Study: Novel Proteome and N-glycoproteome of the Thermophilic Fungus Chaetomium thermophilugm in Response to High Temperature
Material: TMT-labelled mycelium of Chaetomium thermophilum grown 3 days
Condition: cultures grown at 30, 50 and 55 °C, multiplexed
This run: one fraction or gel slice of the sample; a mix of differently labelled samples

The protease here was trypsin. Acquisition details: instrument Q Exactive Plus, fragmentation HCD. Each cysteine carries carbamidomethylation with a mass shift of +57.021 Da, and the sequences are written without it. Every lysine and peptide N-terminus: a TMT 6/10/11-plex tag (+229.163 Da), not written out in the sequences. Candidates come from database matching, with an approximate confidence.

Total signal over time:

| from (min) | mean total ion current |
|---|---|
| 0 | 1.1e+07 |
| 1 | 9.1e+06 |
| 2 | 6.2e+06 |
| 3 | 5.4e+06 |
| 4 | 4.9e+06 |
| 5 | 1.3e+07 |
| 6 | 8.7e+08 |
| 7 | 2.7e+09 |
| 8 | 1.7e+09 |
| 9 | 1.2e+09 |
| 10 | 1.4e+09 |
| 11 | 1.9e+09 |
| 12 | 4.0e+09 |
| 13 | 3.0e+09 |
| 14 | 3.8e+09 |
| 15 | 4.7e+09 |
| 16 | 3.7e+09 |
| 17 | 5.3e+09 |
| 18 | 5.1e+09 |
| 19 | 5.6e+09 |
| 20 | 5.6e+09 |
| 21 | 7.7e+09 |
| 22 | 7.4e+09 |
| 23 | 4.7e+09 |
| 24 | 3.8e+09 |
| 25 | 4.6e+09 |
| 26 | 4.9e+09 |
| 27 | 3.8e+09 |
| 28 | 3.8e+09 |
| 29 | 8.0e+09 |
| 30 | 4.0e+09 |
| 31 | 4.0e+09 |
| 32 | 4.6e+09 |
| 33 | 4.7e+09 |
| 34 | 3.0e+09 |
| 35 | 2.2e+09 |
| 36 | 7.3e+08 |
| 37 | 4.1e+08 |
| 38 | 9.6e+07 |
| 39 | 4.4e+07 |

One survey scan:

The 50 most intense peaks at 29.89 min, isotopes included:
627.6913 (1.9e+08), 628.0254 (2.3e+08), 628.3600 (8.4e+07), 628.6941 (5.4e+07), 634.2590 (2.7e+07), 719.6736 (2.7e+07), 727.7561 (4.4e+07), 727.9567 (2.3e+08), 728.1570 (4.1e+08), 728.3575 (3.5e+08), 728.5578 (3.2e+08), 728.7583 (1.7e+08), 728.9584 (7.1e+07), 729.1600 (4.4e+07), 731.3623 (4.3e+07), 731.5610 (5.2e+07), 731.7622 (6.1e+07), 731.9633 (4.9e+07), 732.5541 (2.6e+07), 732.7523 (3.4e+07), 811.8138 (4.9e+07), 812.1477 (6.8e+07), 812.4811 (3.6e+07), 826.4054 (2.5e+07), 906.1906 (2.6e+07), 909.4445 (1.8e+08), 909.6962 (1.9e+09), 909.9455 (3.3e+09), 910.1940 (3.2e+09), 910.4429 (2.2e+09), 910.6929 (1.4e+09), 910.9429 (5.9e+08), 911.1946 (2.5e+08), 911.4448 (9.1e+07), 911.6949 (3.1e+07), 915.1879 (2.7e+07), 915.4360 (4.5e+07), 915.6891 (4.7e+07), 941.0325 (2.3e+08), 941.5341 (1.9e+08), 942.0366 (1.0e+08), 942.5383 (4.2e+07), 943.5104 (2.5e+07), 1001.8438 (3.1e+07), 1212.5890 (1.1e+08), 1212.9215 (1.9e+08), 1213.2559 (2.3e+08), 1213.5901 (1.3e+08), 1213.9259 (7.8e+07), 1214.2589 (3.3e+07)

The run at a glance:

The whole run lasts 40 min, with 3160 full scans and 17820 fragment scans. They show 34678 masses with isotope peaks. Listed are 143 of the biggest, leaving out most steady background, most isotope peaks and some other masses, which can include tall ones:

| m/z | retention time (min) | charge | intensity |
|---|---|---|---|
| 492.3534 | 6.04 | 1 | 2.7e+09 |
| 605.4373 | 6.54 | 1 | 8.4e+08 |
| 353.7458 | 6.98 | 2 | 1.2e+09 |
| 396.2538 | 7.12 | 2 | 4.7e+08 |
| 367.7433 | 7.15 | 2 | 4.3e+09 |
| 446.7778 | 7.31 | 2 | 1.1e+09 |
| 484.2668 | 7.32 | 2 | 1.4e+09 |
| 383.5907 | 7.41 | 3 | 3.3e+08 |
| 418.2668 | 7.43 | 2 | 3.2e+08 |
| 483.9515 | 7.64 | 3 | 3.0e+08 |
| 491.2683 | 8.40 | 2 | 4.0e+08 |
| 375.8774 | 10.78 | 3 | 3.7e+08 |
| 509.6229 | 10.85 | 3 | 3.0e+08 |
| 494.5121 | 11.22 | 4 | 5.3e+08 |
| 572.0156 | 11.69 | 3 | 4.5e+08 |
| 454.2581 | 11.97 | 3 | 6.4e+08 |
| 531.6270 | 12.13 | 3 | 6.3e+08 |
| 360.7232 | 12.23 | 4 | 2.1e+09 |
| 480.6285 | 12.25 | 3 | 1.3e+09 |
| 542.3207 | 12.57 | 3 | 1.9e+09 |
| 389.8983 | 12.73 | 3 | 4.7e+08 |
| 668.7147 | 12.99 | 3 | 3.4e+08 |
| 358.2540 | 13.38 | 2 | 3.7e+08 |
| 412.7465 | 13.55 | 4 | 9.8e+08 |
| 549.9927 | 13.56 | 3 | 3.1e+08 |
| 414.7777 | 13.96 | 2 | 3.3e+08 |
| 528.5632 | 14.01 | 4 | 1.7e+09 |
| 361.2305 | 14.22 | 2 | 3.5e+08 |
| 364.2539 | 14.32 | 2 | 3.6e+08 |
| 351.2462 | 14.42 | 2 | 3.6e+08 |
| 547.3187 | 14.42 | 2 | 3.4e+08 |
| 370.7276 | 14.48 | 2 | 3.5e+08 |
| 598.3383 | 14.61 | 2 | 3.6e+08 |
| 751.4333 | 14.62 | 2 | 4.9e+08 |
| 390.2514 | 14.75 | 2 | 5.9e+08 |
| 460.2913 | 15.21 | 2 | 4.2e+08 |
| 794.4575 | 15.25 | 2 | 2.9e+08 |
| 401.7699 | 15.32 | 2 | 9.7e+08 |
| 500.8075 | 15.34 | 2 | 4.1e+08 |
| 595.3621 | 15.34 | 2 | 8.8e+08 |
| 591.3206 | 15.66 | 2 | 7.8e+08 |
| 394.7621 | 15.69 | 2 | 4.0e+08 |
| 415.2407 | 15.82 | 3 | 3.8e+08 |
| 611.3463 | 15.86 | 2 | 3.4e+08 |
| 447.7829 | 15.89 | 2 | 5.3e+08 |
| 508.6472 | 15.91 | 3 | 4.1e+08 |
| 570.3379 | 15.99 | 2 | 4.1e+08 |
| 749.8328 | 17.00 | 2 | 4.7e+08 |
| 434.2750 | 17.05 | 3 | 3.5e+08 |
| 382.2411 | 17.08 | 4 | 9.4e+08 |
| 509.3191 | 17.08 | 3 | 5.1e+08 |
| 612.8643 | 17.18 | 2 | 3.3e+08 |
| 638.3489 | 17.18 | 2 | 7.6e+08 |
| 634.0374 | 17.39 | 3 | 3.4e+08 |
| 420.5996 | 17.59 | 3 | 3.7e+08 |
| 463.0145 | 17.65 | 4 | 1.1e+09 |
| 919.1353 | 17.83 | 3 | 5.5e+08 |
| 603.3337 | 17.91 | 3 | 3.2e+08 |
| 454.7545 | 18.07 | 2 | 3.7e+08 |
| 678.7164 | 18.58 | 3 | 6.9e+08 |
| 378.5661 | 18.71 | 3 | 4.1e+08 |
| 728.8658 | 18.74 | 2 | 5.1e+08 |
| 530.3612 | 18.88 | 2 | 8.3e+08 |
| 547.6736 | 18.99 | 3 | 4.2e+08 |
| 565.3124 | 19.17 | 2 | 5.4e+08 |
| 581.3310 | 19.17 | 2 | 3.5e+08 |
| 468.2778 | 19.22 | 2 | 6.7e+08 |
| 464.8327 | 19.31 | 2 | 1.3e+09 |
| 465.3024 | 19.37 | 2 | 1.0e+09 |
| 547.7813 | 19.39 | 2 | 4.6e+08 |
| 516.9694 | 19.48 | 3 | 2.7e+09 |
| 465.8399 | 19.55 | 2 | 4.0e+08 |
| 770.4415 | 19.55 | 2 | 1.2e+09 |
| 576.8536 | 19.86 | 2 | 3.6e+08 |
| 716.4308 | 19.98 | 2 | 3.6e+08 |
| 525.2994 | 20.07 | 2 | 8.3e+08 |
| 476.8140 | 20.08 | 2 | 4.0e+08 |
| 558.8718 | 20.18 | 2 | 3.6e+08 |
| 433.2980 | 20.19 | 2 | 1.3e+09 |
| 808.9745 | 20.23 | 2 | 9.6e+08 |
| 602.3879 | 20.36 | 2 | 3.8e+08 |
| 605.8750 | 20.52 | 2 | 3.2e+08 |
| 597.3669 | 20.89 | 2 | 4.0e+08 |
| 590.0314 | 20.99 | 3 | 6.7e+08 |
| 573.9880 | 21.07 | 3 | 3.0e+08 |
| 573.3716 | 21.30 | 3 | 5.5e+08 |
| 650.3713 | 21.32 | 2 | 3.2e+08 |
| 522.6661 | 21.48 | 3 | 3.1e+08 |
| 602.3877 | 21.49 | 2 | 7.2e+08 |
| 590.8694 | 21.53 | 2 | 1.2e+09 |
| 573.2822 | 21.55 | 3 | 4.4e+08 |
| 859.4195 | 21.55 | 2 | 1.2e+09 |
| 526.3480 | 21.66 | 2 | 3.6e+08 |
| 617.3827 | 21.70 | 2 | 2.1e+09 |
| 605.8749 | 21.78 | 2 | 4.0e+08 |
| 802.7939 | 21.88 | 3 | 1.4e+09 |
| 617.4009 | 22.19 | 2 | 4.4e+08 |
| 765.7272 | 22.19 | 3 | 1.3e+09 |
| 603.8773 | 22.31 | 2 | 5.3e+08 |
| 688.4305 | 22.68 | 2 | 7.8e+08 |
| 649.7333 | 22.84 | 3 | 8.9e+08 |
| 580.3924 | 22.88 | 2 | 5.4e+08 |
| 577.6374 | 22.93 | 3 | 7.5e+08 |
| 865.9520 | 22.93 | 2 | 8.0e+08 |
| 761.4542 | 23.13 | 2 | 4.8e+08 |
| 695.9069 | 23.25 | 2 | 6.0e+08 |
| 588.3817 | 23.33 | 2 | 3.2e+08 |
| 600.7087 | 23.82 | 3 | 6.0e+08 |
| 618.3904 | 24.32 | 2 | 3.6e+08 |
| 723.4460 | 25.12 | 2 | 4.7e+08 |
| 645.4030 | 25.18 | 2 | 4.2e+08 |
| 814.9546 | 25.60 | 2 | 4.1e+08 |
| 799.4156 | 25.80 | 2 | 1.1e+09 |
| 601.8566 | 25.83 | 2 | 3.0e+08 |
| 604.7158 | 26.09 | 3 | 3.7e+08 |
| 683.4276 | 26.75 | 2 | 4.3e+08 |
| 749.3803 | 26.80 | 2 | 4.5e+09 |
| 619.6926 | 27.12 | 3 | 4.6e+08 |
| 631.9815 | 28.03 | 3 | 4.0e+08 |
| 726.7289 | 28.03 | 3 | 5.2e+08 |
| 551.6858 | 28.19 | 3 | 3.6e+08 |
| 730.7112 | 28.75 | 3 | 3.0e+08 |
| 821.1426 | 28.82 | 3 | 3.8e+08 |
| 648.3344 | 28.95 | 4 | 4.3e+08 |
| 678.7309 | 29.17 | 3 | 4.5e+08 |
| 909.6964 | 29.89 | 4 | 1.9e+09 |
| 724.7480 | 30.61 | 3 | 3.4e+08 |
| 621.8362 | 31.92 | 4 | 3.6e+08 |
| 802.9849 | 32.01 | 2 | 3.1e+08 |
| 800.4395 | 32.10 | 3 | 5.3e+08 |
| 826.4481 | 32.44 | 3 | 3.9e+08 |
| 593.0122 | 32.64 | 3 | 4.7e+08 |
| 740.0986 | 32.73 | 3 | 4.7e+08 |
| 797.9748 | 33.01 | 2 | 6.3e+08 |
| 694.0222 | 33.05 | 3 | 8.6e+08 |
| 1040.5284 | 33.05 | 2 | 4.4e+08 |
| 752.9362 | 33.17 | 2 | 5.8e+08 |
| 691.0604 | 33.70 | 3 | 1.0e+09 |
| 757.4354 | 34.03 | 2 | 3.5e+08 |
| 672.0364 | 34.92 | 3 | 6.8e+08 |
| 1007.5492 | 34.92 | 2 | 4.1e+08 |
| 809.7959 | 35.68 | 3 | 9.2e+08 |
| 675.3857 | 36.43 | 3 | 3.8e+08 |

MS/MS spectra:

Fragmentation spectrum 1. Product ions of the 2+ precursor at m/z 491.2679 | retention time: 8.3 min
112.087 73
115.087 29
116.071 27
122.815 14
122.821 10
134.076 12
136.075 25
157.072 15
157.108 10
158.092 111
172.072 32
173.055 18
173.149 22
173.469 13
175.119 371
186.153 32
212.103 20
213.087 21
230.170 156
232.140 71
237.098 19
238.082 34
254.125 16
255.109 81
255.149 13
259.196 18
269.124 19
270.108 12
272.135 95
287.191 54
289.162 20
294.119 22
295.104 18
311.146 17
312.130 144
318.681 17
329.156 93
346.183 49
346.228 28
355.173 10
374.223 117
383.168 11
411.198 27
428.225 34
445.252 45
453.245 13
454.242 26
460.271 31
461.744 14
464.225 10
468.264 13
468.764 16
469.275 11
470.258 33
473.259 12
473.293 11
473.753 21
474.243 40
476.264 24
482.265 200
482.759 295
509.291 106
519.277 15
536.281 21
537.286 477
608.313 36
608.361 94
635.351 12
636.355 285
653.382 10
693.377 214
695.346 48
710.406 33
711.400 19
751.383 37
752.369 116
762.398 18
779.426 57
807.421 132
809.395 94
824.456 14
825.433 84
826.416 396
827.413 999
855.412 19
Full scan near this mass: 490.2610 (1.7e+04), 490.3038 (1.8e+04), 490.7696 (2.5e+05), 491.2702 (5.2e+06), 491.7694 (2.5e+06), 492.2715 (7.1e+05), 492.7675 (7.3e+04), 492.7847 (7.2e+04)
Fragment assignments:
112.087	Imm-R-NH3
136.075	Imm-Y
157.108	y1-H2O
158.092	y1-NH3
172.072	internal GN
175.119	y1
230.170	cleaved tag
259.196	a1
272.135	y2-NH3
287.191	b1
289.162	y2
329.156	y3-NH3
346.183	y3
346.228	a2
374.223	b2
428.225	y4-NH3
445.252	y4
482.265	p-H2O++
482.759	p-NH3++
509.291	a3
519.277	b3-H2O
537.286	b3
608.313	y5
608.361	a4
636.355	b4
693.377	b5
695.346	y6
779.426	a6
807.421	b6
Candidates, best first:
1) GSYVGNR, firm
Source protein: alcohol dehydrogenase (CTHT_0004620, G0RXX4, Chaetomium thermophilum)

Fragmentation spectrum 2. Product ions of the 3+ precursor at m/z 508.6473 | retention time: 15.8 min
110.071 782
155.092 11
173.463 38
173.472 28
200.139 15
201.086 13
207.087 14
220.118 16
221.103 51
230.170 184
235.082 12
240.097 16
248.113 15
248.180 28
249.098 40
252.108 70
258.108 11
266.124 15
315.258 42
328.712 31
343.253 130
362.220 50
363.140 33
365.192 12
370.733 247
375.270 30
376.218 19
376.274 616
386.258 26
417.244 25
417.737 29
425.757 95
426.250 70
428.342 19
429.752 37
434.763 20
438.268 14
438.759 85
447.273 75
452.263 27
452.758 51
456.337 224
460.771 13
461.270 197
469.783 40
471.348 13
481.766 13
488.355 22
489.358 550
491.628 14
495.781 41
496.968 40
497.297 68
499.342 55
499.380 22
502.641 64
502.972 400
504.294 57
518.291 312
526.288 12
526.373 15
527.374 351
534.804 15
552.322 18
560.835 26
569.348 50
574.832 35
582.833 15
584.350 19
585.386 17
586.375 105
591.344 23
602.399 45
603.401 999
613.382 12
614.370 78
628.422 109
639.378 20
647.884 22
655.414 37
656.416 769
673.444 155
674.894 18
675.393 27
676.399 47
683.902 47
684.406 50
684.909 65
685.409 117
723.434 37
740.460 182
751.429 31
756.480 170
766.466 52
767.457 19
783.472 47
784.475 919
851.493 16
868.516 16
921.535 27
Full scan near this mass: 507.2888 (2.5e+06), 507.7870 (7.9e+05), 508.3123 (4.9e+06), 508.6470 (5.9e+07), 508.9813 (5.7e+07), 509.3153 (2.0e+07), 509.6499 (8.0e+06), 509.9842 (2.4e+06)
Fragment assignments:
110.071	Imm-H
201.086	internal AE
230.170	cleaved tag
240.097	internal EQ-H2O
252.108	internal HN
258.108	internal EQ
266.124	internal QH
315.258	a1
343.253	b1
362.220	y4-NH3++
365.192	internal HNI
370.733	y4++
376.274	y1
426.250	y5-NH3++
428.342	a2
434.763	y5++
452.263	b6-H2O++
452.758	b6-NH3++
456.337	b2
461.270	b6++
471.348	y2-H2O
489.358	y2
499.380	a3
502.641	p-H2O+++
502.972	p-NH3+++
518.291	b7++
526.288	y7-NH3++
527.374	b3
534.804	y7++
574.832	b8++
582.833	y8-NH3++
585.386	y3-H2O
586.375	y3-NH3
591.344	y8++
603.401	y3
628.422	a4
656.416	b4
723.434	y4-NH3
740.460	y4
756.480	a5
766.466	b5-H2O
784.475	b5
851.493	y5-NH3
868.516	y5
921.535	b6
Candidates, best first:
1) LLAEQHNIK, firm
Source protein: Transketolase (CTHT_0066780, G0SGL7, Chaetomium thermophilum)

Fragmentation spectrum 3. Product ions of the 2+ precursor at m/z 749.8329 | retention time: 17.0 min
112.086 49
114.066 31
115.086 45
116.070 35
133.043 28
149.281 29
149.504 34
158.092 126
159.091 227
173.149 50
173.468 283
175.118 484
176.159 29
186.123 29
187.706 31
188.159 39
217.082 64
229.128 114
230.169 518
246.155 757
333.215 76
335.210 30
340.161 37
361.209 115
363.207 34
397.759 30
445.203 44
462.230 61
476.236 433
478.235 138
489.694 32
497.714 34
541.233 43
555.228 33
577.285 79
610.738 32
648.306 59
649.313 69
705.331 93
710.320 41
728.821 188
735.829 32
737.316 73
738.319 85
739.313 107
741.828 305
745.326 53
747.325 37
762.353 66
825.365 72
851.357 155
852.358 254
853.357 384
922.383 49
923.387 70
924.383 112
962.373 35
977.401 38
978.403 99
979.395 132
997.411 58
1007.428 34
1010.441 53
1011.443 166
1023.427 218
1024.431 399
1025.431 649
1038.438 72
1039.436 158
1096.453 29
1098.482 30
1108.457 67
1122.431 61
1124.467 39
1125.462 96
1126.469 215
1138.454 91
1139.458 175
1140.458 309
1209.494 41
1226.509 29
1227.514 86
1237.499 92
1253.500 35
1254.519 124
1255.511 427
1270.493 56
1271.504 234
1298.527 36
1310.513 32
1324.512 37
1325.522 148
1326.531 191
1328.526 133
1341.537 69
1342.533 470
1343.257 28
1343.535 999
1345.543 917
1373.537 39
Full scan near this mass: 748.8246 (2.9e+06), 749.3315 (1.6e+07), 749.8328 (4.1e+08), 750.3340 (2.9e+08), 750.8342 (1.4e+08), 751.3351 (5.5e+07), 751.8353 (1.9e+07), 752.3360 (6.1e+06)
Fragment assignments:
112.086	Imm-R-NH3
133.043	Imm-C(cam)
158.092	y1-NH3
159.091	Imm-W
175.118	y1
229.128	y2-NH3
230.169	cleaved tag
246.155	y2
333.215	a1
361.209	b1
445.203	y4-NH3
462.230	y4
476.236	b2
577.285	b3
648.306	y5
737.316	b4
745.326	y6-NH3
762.353	y6
851.357	b5
922.383	y7
1023.427	y8
1124.467	b7
1138.454	y9
1253.500	b8
Candidates, best first:
1) MDTCNWSEAR, firm
Source protein: Elongation factor 1-alpha (CTHT_0012210, G0S136, Chaetomium thermophilum)

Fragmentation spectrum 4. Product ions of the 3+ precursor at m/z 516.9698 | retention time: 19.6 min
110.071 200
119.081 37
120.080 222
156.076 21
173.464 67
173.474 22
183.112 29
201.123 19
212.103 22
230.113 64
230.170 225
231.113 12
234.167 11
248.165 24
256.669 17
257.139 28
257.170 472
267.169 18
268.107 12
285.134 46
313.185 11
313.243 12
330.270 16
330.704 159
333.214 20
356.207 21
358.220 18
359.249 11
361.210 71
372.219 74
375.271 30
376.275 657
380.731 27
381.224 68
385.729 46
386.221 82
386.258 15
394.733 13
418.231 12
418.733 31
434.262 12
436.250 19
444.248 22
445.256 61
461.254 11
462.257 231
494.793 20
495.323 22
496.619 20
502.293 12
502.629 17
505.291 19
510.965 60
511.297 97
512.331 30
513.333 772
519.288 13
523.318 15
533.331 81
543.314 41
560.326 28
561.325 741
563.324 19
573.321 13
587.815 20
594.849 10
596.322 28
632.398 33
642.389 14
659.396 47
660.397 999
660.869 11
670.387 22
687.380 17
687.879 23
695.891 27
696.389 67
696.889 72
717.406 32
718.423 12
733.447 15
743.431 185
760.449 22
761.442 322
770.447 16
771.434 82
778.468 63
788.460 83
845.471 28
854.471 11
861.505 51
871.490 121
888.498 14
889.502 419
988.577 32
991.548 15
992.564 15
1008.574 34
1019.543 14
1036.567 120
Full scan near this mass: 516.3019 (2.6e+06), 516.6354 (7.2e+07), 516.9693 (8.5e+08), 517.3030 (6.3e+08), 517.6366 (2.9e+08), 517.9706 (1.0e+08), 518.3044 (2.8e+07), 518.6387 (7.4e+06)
Fragment assignments:
110.071	Imm-H
120.080	Imm-F
183.112	internal TV-H2O
201.123	internal TV
212.103	internal TQ-H2O
230.113	internal TQ
230.170	cleaved tag
257.139	internal FH-CO
257.170	y2++
285.134	internal FH
330.704	y3++
333.214	a1
359.249	y1-NH3
361.210	b1
376.275	y1
386.221	y4-NH3++
394.733	y4++
434.262	a2
436.250	y5-H2O++
444.248	b2-H2O
445.256	y5++
462.257	b2
494.793	y6++
495.323	y2-H2O
510.965	p-H2O+++
511.297	p-NH3+++
513.333	y2
533.331	a3
543.314	b3-H2O
561.325	b3
594.849	y8++
632.398	a4
642.389	b4-H2O
660.397	b4
733.447	a5
743.431	b5-H2O
761.442	b5
770.447	y4-H2O
771.434	y4-NH3
788.460	y4
861.505	a6
871.490	b6-H2O
889.502	b6
988.577	y6
1008.574	a7
1019.543	b7-NH3
1036.567	b7
Candidates, best first:
1) MTVVTQFHK, firm
Source protein: Glucanase (CTHT_0031000, G0S477, Chaetomium thermophilum)

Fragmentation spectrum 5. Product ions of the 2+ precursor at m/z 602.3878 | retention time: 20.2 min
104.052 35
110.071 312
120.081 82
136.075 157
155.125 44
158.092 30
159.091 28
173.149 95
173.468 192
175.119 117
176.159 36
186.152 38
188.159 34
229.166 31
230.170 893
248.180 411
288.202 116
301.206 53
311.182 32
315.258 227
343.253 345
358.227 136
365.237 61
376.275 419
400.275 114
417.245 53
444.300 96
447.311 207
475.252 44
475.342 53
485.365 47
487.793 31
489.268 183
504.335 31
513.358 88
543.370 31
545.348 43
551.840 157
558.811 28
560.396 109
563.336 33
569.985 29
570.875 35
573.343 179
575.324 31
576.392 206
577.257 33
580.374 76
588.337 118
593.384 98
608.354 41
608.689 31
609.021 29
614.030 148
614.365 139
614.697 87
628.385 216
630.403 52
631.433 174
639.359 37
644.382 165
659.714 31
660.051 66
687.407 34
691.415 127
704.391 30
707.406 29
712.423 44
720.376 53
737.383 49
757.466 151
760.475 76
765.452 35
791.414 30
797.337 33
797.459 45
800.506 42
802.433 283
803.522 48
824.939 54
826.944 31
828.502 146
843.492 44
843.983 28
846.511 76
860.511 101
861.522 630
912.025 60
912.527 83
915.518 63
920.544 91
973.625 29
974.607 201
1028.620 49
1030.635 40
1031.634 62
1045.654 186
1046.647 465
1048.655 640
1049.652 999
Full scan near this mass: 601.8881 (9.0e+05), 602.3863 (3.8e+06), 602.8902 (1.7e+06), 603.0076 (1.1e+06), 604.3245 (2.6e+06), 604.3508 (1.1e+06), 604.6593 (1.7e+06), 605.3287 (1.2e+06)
Fragment assignments:
230.170	cleaved tag
315.258	a1
343.253	b1
376.275	y1
444.300	b2
447.311	y2
543.370	y3-NH3
545.348	a3
560.396	y3
573.343	b3
593.384	p-H2O++
631.433	y4
644.382	b4
757.466	b5
760.475	y5
800.506	a6
828.502	b6
861.522	y6
Candidates, best first:
1) ITEALAK, firm
Source protein: DNA replication licensing factor MCM5 (CTHT_0028550, G0S7R5, Chaetomium thermophilum)

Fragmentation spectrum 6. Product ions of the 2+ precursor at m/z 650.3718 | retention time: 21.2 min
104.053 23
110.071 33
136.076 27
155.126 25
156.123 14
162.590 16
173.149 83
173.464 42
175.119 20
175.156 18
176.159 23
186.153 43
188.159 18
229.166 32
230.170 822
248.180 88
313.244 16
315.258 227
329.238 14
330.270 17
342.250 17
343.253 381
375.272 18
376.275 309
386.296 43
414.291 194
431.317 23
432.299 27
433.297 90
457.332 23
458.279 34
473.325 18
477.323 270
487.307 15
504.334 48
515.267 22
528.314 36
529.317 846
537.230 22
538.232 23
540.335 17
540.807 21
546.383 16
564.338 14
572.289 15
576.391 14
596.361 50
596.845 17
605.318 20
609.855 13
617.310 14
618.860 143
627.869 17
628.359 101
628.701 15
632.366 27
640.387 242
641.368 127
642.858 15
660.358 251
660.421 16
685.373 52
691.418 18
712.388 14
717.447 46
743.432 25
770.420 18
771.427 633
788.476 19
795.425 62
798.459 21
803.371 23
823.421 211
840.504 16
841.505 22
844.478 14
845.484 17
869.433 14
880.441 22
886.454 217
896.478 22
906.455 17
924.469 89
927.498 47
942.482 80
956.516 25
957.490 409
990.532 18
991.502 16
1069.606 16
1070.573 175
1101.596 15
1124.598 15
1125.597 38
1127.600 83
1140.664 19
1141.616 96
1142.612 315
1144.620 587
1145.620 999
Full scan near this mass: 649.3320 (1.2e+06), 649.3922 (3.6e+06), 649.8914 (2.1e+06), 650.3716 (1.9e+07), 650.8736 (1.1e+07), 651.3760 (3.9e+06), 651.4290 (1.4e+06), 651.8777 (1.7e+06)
Fragment assignments:
104.053	Imm-M
136.076	Imm-Y
230.170	cleaved tag
315.258	a1
343.253	b1
376.275	y1
386.296	a2
414.291	b2
477.323	y2
529.317	b3
632.366	a4
640.387	y3
641.368	p-H2O++
660.358	b4
771.427	y4
795.425	a5
823.421	b5
869.433	y5-NH3
886.454	y5
896.478	a6
906.455	b6-H2O
924.469	b6
957.490	y6
Candidates, best first:
1) LADMYTK, firm
Source protein: Isovaleryl-CoA dehydrogenase-like protein (CTHT_0013310, G0S1E5, Chaetomium thermophilum)

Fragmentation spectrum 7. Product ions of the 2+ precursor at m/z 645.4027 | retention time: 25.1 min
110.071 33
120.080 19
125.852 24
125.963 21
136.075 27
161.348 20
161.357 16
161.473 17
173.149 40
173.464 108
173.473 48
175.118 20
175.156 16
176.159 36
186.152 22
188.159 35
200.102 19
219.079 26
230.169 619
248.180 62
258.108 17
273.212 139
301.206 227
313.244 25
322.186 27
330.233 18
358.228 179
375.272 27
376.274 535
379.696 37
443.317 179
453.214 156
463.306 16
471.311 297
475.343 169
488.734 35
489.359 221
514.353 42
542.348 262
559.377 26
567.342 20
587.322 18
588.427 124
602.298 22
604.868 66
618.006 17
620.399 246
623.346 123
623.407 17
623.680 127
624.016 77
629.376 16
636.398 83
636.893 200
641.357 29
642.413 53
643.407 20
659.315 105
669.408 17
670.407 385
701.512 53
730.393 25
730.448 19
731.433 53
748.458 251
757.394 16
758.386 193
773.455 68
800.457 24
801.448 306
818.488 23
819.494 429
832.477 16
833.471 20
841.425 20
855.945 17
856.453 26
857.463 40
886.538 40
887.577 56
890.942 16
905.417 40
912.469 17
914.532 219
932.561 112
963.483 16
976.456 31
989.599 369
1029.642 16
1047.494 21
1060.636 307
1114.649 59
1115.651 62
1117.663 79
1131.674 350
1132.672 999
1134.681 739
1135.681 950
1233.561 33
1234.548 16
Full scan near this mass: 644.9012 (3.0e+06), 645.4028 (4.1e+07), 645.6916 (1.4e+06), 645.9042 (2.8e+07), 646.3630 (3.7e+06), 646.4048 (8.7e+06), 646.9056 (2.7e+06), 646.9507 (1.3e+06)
Fragment assignments:
230.169	cleaved tag
273.212	a1
301.206	b1
330.233	a2
358.228	b2
376.274	y1
443.317	a3
471.311	b3
489.359	y2
514.353	a4
542.348	b4
620.399	y3
636.398	p-H2O++
636.893	p-NH3++
642.413	a5
670.407	b5
730.448	y4-H2O
731.433	y4-NH3
748.458	y4
773.455	a6
801.448	b6
819.494	y5
886.538	a7
914.532	b7
989.599	y7
Candidates, best first:
1) AGLAQMLK, firm
Source protein: pyridoxal 5'-phosphate synthase (glutamine hydrolyzing) (CTHT_0037170, G0S7V9, Chaetomium thermophilum)

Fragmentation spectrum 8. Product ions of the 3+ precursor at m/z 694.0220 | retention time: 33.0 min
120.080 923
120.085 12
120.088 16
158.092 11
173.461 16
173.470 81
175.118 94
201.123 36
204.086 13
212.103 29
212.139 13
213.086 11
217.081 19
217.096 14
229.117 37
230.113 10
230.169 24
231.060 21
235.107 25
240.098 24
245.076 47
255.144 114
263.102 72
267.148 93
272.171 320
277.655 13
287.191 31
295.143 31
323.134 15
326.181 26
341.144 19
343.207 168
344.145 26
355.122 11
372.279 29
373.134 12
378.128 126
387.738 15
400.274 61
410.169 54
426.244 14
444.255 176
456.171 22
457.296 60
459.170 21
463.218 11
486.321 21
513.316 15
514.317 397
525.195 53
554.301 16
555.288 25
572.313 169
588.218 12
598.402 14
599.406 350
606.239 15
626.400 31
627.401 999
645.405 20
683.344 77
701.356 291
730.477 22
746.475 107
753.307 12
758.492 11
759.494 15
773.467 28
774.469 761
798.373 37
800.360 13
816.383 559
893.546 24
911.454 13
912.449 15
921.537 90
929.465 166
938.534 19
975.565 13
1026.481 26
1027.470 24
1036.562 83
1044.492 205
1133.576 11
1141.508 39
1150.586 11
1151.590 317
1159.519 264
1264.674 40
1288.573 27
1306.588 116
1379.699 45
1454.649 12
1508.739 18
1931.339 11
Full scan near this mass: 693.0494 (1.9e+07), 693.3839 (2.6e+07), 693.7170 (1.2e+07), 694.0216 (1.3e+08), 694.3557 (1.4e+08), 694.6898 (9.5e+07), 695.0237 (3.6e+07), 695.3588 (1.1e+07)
Fragment assignments:
120.080	Imm-F
158.092	y1-NH3
175.118	y1
201.123	internal DL-CO
212.103	internal QT-H2O
217.081	internal DE-CO
229.117	internal DL
230.113	internal QT
230.169	cleaved tag
231.060	internal DD
235.107	internal FD-CO
245.076	internal DE
255.144	y2-NH3
263.102	internal FD
267.148	internal FF-CO
272.171	y2
277.655	y5-H2O++
287.191	b1
295.143	internal FF
326.181	y3-NH3
343.207	y3
344.145	internal DDL
355.122	internal DEQ-H2O
372.279	a2
373.134	internal DEQ
378.128	internal FDD
400.274	b2
410.169	internal FFD
426.244	y4-H2O
444.255	y4
457.296	b3
459.170	internal DDLD
486.321	a4
514.317	b4
525.195	internal FFDD
554.301	y5-H2O
555.288	y5-NH3
572.313	y5
599.406	a5
627.401	b5
683.344	y6-H2O
701.356	y6
746.475	a6
774.469	b6
798.373	y7-H2O
816.383	y7
893.546	a7
911.454	y8-H2O
921.537	b7
929.465	y8
1026.481	y9-H2O
1027.470	y9-NH3
1036.562	b8
1044.492	y9
1133.576	b9-H2O
1141.508	y10-H2O
1151.590	b9
1159.519	y10
1264.674	b10
1288.573	y11-H2O
1306.588	y11
1379.699	b11
1508.739	b12
Candidates, best first:
1) GIGGIFFDDLDEQTAPR, firm
Source protein: coproporphyrinogen oxidase (CTHT_0005000, G0RY10, Chaetomium thermophilum)

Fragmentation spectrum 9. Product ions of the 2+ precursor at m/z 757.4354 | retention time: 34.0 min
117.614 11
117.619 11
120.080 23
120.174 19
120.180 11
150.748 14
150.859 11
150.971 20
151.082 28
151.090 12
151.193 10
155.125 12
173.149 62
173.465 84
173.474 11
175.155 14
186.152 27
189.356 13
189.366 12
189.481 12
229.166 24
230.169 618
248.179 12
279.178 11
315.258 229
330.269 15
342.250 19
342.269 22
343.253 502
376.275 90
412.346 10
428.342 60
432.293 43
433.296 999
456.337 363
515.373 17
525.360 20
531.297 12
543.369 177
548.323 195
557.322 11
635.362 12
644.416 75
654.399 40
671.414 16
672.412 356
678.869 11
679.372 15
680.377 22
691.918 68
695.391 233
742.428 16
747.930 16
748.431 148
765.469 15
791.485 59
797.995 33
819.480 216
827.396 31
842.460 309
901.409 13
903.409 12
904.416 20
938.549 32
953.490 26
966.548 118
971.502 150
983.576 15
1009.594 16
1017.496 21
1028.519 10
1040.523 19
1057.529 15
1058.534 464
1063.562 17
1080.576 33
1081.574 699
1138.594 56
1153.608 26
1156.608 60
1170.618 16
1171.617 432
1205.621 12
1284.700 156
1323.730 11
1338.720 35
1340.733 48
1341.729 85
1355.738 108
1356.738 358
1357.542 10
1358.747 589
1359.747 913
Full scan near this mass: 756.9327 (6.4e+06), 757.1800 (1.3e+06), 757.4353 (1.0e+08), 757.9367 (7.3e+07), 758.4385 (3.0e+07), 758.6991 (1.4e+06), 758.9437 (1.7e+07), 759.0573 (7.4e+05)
Fragment assignments:
120.080	Imm-F
230.169	cleaved tag
315.258	a1
343.253	b1
376.275	y1
428.342	a2
433.296	y2
456.337	b2
515.373	a3
525.360	b3-H2O
531.297	y3-NH3
543.369	b3
548.323	y3
644.416	a4
654.399	b4-H2O
672.412	b4
695.391	y4
748.431	p-H2O++
791.485	a5
819.480	b5
842.460	y5
938.549	a6
953.490	y6-H2O
966.548	b6
971.502	y6
1040.523	y7-H2O
1058.534	y7
1063.562	b7-H2O
1081.574	b7
1138.594	b8
1153.608	y8-H2O
1171.617	y8
Candidates, best first:
1) LLSEFFDGK, firm
Source protein: Ribosome-associated molecular chaperone SSB1 (SSB1, G0SCU5, Chaetomium thermophilum)

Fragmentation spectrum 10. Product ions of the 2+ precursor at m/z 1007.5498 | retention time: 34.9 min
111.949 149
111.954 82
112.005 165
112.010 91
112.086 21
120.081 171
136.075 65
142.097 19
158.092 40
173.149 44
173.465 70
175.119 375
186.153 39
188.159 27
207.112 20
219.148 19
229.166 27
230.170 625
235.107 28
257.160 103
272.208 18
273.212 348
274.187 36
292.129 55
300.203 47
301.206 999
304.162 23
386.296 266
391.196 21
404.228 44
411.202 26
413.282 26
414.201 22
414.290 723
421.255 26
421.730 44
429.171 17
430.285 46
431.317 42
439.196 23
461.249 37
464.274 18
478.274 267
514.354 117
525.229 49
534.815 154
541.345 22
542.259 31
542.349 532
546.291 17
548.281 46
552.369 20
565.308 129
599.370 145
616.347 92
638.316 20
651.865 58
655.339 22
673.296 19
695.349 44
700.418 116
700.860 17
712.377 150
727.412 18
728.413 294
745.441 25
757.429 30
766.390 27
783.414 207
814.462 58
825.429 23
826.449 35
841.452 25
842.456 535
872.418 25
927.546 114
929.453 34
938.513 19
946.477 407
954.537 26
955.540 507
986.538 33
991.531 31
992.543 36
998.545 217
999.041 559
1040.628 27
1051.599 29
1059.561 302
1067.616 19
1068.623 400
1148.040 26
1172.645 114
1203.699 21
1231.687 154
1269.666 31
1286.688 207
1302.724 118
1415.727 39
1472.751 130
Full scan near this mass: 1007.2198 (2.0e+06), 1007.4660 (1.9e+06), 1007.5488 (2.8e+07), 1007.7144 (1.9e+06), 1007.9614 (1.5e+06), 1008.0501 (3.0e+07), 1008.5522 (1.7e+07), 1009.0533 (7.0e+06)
Fragment assignments:
112.086	Imm-R-NH3
120.081	Imm-F
136.075	Imm-Y
158.092	y1-NH3
175.119	y1
207.112	internal YA-CO
230.170	cleaved tag
235.107	internal YA
257.160	y2-NH3
273.212	a1
274.187	y2
292.129	internal FSG
301.206	b1
386.296	a2
391.196	internal SGFV
404.228	y3-NH3
414.201	internal GENI
414.290	b2
421.255	y3
429.171	internal QGEN
439.196	internal FSGF
461.249	y4-NH3
478.274	y4
514.354	a3
542.349	b3
548.281	y5-NH3
565.308	y5
599.370	b4
695.349	y6-NH3
700.418	a5
712.377	y6
728.413	b5
766.390	y7-NH3
783.414	y7
814.462	a6
825.429	b6-NH3
842.456	b6
927.546	a7
929.453	y8-NH3
938.513	b7-NH3
946.477	y8
955.540	b7
998.545	p-H2O++
999.041	p-NH3++
1040.628	a8
1051.599	b8-NH3
1059.561	y9
1068.623	b8
1172.645	y10
1203.699	a9
1231.687	b9
1269.666	y11-NH3
1286.688	y11
1302.724	b10
1415.727	y12
1472.751	y13
Candidates, best first:
1) AIQGENIIYAFSGFVR, firm
Source protein: 40S ribosomal protein S21-like protein (CTHT_0074200, G0SI21, Chaetomium thermophilum)

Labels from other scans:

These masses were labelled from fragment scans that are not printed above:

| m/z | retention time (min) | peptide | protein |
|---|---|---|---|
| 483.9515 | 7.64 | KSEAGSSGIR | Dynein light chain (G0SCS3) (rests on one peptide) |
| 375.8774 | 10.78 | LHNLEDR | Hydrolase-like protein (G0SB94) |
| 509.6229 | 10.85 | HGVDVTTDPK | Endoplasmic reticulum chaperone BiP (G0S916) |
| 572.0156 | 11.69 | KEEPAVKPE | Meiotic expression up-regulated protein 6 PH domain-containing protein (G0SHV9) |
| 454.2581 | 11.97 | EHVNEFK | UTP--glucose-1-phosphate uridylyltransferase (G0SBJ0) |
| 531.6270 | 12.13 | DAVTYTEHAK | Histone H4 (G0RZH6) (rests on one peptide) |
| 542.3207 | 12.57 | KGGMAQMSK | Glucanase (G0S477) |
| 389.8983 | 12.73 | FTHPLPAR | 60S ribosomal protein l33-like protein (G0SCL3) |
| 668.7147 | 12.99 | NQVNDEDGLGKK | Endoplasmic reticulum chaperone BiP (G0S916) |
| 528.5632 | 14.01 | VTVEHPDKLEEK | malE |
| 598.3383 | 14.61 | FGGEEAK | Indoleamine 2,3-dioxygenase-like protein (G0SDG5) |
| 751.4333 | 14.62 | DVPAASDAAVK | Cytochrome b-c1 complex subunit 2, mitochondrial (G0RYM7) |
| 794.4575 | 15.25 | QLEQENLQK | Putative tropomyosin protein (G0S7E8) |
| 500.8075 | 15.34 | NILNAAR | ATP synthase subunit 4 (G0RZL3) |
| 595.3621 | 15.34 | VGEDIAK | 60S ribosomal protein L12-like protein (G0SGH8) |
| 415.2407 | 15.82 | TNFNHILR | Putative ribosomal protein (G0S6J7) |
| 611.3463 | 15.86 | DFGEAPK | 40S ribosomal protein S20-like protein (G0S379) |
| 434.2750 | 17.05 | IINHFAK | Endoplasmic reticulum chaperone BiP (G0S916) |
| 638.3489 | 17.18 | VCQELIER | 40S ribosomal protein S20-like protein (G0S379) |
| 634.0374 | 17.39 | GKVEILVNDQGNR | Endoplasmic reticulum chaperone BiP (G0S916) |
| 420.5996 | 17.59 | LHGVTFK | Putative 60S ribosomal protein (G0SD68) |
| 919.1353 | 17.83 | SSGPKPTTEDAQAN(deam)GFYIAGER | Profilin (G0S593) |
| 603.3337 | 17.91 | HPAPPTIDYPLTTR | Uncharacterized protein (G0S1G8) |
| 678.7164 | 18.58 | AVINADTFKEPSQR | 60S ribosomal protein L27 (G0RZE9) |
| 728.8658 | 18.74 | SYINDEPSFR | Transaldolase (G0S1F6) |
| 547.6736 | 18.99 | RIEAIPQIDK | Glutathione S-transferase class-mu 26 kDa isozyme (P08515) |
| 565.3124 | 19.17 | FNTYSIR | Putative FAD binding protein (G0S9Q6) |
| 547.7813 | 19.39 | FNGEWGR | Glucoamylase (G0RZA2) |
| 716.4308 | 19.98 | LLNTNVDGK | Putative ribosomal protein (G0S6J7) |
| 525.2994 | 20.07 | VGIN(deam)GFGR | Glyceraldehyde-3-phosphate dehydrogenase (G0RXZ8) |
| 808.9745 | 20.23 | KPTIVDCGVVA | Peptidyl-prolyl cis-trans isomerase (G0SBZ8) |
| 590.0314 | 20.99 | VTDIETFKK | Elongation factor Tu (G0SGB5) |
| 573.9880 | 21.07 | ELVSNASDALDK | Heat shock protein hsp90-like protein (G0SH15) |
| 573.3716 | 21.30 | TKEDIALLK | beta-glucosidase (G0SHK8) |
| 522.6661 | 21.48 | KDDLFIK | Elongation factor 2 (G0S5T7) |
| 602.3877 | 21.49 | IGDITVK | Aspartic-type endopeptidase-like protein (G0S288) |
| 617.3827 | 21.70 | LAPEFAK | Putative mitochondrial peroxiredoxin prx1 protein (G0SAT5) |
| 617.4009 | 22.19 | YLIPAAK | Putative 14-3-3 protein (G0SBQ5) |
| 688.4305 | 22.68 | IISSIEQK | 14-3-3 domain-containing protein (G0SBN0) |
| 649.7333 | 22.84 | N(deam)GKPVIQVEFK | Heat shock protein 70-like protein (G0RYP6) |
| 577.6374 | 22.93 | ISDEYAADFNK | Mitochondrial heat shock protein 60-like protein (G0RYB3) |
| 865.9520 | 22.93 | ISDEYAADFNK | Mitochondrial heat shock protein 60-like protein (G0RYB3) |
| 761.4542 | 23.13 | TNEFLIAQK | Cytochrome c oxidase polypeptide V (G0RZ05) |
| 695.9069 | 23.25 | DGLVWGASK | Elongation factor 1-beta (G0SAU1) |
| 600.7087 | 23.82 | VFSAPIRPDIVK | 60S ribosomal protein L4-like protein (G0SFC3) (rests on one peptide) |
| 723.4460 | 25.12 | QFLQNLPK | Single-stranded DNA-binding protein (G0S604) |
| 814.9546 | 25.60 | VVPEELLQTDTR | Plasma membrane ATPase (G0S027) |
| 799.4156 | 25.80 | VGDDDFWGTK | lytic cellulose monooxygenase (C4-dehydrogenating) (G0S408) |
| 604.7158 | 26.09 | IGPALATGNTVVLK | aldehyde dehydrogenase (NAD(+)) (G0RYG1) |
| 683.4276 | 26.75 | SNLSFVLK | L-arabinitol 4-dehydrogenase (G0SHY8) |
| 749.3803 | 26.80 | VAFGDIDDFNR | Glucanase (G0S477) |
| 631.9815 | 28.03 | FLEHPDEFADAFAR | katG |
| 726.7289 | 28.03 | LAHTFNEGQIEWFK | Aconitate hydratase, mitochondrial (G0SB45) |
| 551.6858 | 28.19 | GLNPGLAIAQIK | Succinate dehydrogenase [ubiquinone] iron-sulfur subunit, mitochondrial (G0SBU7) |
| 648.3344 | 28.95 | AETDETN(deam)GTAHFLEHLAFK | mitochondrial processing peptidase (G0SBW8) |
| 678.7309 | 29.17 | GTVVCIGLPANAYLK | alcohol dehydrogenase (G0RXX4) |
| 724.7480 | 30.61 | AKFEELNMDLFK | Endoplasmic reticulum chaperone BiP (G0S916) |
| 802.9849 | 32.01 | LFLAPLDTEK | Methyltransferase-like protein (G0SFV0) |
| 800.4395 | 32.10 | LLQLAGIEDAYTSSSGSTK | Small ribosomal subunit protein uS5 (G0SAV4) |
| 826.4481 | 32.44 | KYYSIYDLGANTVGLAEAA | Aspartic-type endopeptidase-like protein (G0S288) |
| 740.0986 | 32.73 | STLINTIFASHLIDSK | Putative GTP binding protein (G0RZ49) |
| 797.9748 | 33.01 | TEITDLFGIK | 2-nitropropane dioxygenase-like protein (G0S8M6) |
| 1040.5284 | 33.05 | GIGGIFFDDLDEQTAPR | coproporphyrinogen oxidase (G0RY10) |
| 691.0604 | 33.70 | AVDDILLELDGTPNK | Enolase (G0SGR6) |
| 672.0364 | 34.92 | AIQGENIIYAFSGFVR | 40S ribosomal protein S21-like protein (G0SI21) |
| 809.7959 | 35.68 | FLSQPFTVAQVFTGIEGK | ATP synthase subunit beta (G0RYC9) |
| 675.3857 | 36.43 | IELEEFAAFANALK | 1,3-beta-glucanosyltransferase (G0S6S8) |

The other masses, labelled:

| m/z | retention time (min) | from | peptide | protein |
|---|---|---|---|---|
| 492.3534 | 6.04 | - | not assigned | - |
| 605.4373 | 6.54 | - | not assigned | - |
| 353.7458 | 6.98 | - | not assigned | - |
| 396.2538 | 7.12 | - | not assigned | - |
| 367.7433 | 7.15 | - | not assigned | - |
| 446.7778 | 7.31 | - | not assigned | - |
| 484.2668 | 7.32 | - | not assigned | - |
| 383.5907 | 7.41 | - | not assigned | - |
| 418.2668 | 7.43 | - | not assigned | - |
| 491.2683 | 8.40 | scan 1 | GSYVGNR | alcohol dehydrogenase (G0RXX4) |
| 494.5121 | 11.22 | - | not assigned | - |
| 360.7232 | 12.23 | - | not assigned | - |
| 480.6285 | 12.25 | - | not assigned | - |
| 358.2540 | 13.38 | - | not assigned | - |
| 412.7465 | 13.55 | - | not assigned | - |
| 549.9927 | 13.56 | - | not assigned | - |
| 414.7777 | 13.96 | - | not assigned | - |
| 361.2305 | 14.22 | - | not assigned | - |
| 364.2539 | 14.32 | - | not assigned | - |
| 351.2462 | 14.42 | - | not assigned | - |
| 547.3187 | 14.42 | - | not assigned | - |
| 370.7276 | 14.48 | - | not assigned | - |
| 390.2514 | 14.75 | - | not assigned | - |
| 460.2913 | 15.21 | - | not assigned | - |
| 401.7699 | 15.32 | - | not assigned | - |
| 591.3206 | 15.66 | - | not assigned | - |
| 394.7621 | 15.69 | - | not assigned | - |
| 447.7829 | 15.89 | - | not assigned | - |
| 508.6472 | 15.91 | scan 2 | LLAEQHNIK | Transketolase (G0SGL7) |
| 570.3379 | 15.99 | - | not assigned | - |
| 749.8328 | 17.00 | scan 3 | MDTCNWSEAR | Elongation factor 1-alpha (G0S136) |
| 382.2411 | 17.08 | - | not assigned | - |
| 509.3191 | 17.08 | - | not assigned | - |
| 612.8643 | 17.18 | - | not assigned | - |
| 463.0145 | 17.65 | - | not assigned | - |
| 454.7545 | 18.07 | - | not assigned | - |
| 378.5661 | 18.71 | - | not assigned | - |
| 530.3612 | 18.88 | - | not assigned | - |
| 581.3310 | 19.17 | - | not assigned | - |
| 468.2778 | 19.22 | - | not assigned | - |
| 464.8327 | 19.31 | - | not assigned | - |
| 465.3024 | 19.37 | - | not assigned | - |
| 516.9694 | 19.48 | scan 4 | MTVVTQFHK | Glucanase (G0S477) |
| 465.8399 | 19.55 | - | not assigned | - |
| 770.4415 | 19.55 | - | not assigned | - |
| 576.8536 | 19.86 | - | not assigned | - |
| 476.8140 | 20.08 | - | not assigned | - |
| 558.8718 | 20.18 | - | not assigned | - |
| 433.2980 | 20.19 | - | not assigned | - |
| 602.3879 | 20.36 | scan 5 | ITEALAK | DNA replication licensing factor MCM5 (G0S7R5) |
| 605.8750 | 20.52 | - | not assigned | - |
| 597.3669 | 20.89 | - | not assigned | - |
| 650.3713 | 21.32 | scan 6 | LADMYTK | Isovaleryl-CoA dehydrogenase-like protein (G0S1E5) |
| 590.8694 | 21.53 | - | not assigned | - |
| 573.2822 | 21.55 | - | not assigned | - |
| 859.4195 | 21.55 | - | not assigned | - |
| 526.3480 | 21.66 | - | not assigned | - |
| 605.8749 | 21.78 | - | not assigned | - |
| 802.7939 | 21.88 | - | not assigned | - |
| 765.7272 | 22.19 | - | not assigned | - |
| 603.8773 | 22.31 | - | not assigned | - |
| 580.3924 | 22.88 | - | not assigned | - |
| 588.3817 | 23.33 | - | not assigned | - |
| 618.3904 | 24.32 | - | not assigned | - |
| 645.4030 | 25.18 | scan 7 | AGLAQMLK | pyridoxal 5'-phosphate synthase (glutamine hydrolyzing) (G0S7V9) |
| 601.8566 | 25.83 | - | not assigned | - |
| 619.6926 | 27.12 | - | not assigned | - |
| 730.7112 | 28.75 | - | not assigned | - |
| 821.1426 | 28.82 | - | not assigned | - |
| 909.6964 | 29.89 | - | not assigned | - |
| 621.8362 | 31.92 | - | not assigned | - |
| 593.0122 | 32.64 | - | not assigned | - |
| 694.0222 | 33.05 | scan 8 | GIGGIFFDDLDEQTAPR | coproporphyrinogen oxidase (G0RY10) |
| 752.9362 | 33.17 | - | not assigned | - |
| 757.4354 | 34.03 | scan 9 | LLSEFFDGK | SSB1 |
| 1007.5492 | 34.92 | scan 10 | AIQGENIIYAFSGFVR | 40S ribosomal protein S21-like protein (G0SI21) |

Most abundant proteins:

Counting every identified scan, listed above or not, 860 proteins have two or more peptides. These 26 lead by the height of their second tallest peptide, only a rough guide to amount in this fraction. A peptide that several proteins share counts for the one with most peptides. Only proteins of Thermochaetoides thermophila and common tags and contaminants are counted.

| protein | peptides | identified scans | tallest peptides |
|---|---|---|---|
| Glucanase (CTHT_0031000, G0S477, Chaetomium thermophilum) | 16 | 45 | 4.5e+09 2.7e+09 1.9e+09 |
| Plasma membrane ATPase (CTHT_0008510, G0S027, Chaetomium thermophilum) | 4 | 10 | 5.1e+08 4.1e+08 1.8e+07 |
| alcohol dehydrogenase (CTHT_0004620, G0RXX4, Chaetomium thermophilum) | 6 | 10 | 4.5e+08 4.0e+08 6.8e+07 |
| Aspartic-type endopeptidase-like protein (CTHT_0016370, G0S288, Chaetomium thermophilum) | 6 | 12 | 7.2e+08 3.9e+08 1.0e+07 |
| Putative ribosomal protein (CTHT_0026460, G0S6J7, Chaetomium thermophilum) | 3 | 5 | 3.8e+08 3.6e+08 2.4e+07 |
| Endoplasmic reticulum chaperone BiP (CTHT_0044200, G0S916, Chaetomium thermophilum) | 10 | 25 | 3.5e+08 3.4e+08 3.4e+08 |
| 40S ribosomal protein S20-like protein (CTHT_0020000, G0S379, Chaetomium thermophilum) | 3 | 6 | 7.6e+08 3.4e+08 4.9e+07 |
| Glucoamylase (CTHT_0002240, G0RZA2, Chaetomium thermophilum) | 29 | 54 | 4.6e+08 2.8e+08 2.6e+08 |
| beta-glucosidase (CTHT_0070390, G0SHK8, Chaetomium thermophilum) | 6 | 12 | 5.5e+08 2.6e+08 1.8e+08 |
| Single-stranded DNA-binding protein (CTHT_0025560, G0S604, Chaetomium thermophilum) | 2 | 3 | 4.7e+08 2.6e+08 |
| Small ribosomal subunit protein uS5 (CTHT_0047910, G0SAV4, Chaetomium thermophilum) | 3 | 5 | 5.3e+08 2.5e+08 1.6e+08 |
| ATP synthase subunit beta (CTHT_0006240, G0RYC9, Chaetomium thermophilum) | 13 | 34 | 9.2e+08 2.4e+08 8.7e+07 |
| Cytochrome b-c1 complex subunit 2, mitochondrial (CTHT_0007240, G0RYM7, Chaetomium thermophilum) | 6 | 10 | 4.9e+08 2.4e+08 5.6e+07 |
| Heat shock protein hsp90-like protein (CTHT_0068330, G0SH15, Chaetomium thermophilum) | 15 | 25 | 3.0e+08 2.3e+08 1.9e+08 |
| aldehyde dehydrogenase (NAD(+)) (CTHT_0006570, G0RYG1, Chaetomium thermophilum) | 6 | 13 | 3.7e+08 2.2e+08 9.3e+07 |
| Putative GTP binding protein (CTHT_0001700, G0RZ49, Chaetomium thermophilum) | 4 | 8 | 4.7e+08 2.1e+08 9.0e+06 |
| Mitochondrial heat shock protein 60-like protein (CTHT_0006080, G0RYB3, Chaetomium thermophilum) | 16 | 32 | 8.0e+08 2.0e+08 1.3e+08 |
| Elongation factor 1-beta (CTHT_0047780, G0SAU1, Chaetomium thermophilum) | 2 | 6 | 6.0e+08 2.0e+08 |
| glutamine--fructose-6-phosphate transaminase (isomerizing) (CTHT_0003740, G0RZP9, Chaetomium thermophilum) | 7 | 13 | 2.0e+08 1.9e+08 4.2e+07 |
| Elongation factor Tu (CTHT_0065730, G0SGB5, Chaetomium thermophilum) | 7 | 12 | 6.7e+08 1.9e+08 6.4e+07 |
| Succinate dehydrogenase [ubiquinone] iron-sulfur subunit, mitochondrial (CTHT_0054850, G0SBU7, Chaetomium thermophilum) | 4 | 9 | 3.6e+08 1.9e+08 9.2e+07 |
| Dipeptidyl peptidase 3 (CTHT_0009590, G0S0D1, Chaetomium thermophilum) | 6 | 8 | 2.6e+08 1.9e+08 1.4e+07 |
| Elongation factor 1-alpha (CTHT_0012210, G0S136, Chaetomium thermophilum) | 14 | 29 | 4.7e+08 1.8e+08 1.3e+08 |
| Maltose/maltodextrin-binding periplasmic protein (malE, P0AEX9, Escherichia coli) | 9 | 20 | 1.7e+09 1.8e+08 1.9e+07 |
| Pyruvate kinase (CTHT_0017880, G0S2N6, Chaetomium thermophilum) | 8 | 13 | 1.9e+08 1.7e+08 5.2e+07 |
| mitochondrial processing peptidase (CTHT_0055060, G0SBW8, Chaetomium thermophilum) | 8 | 17 | 4.3e+08 1.5e+08 2.4e+07 |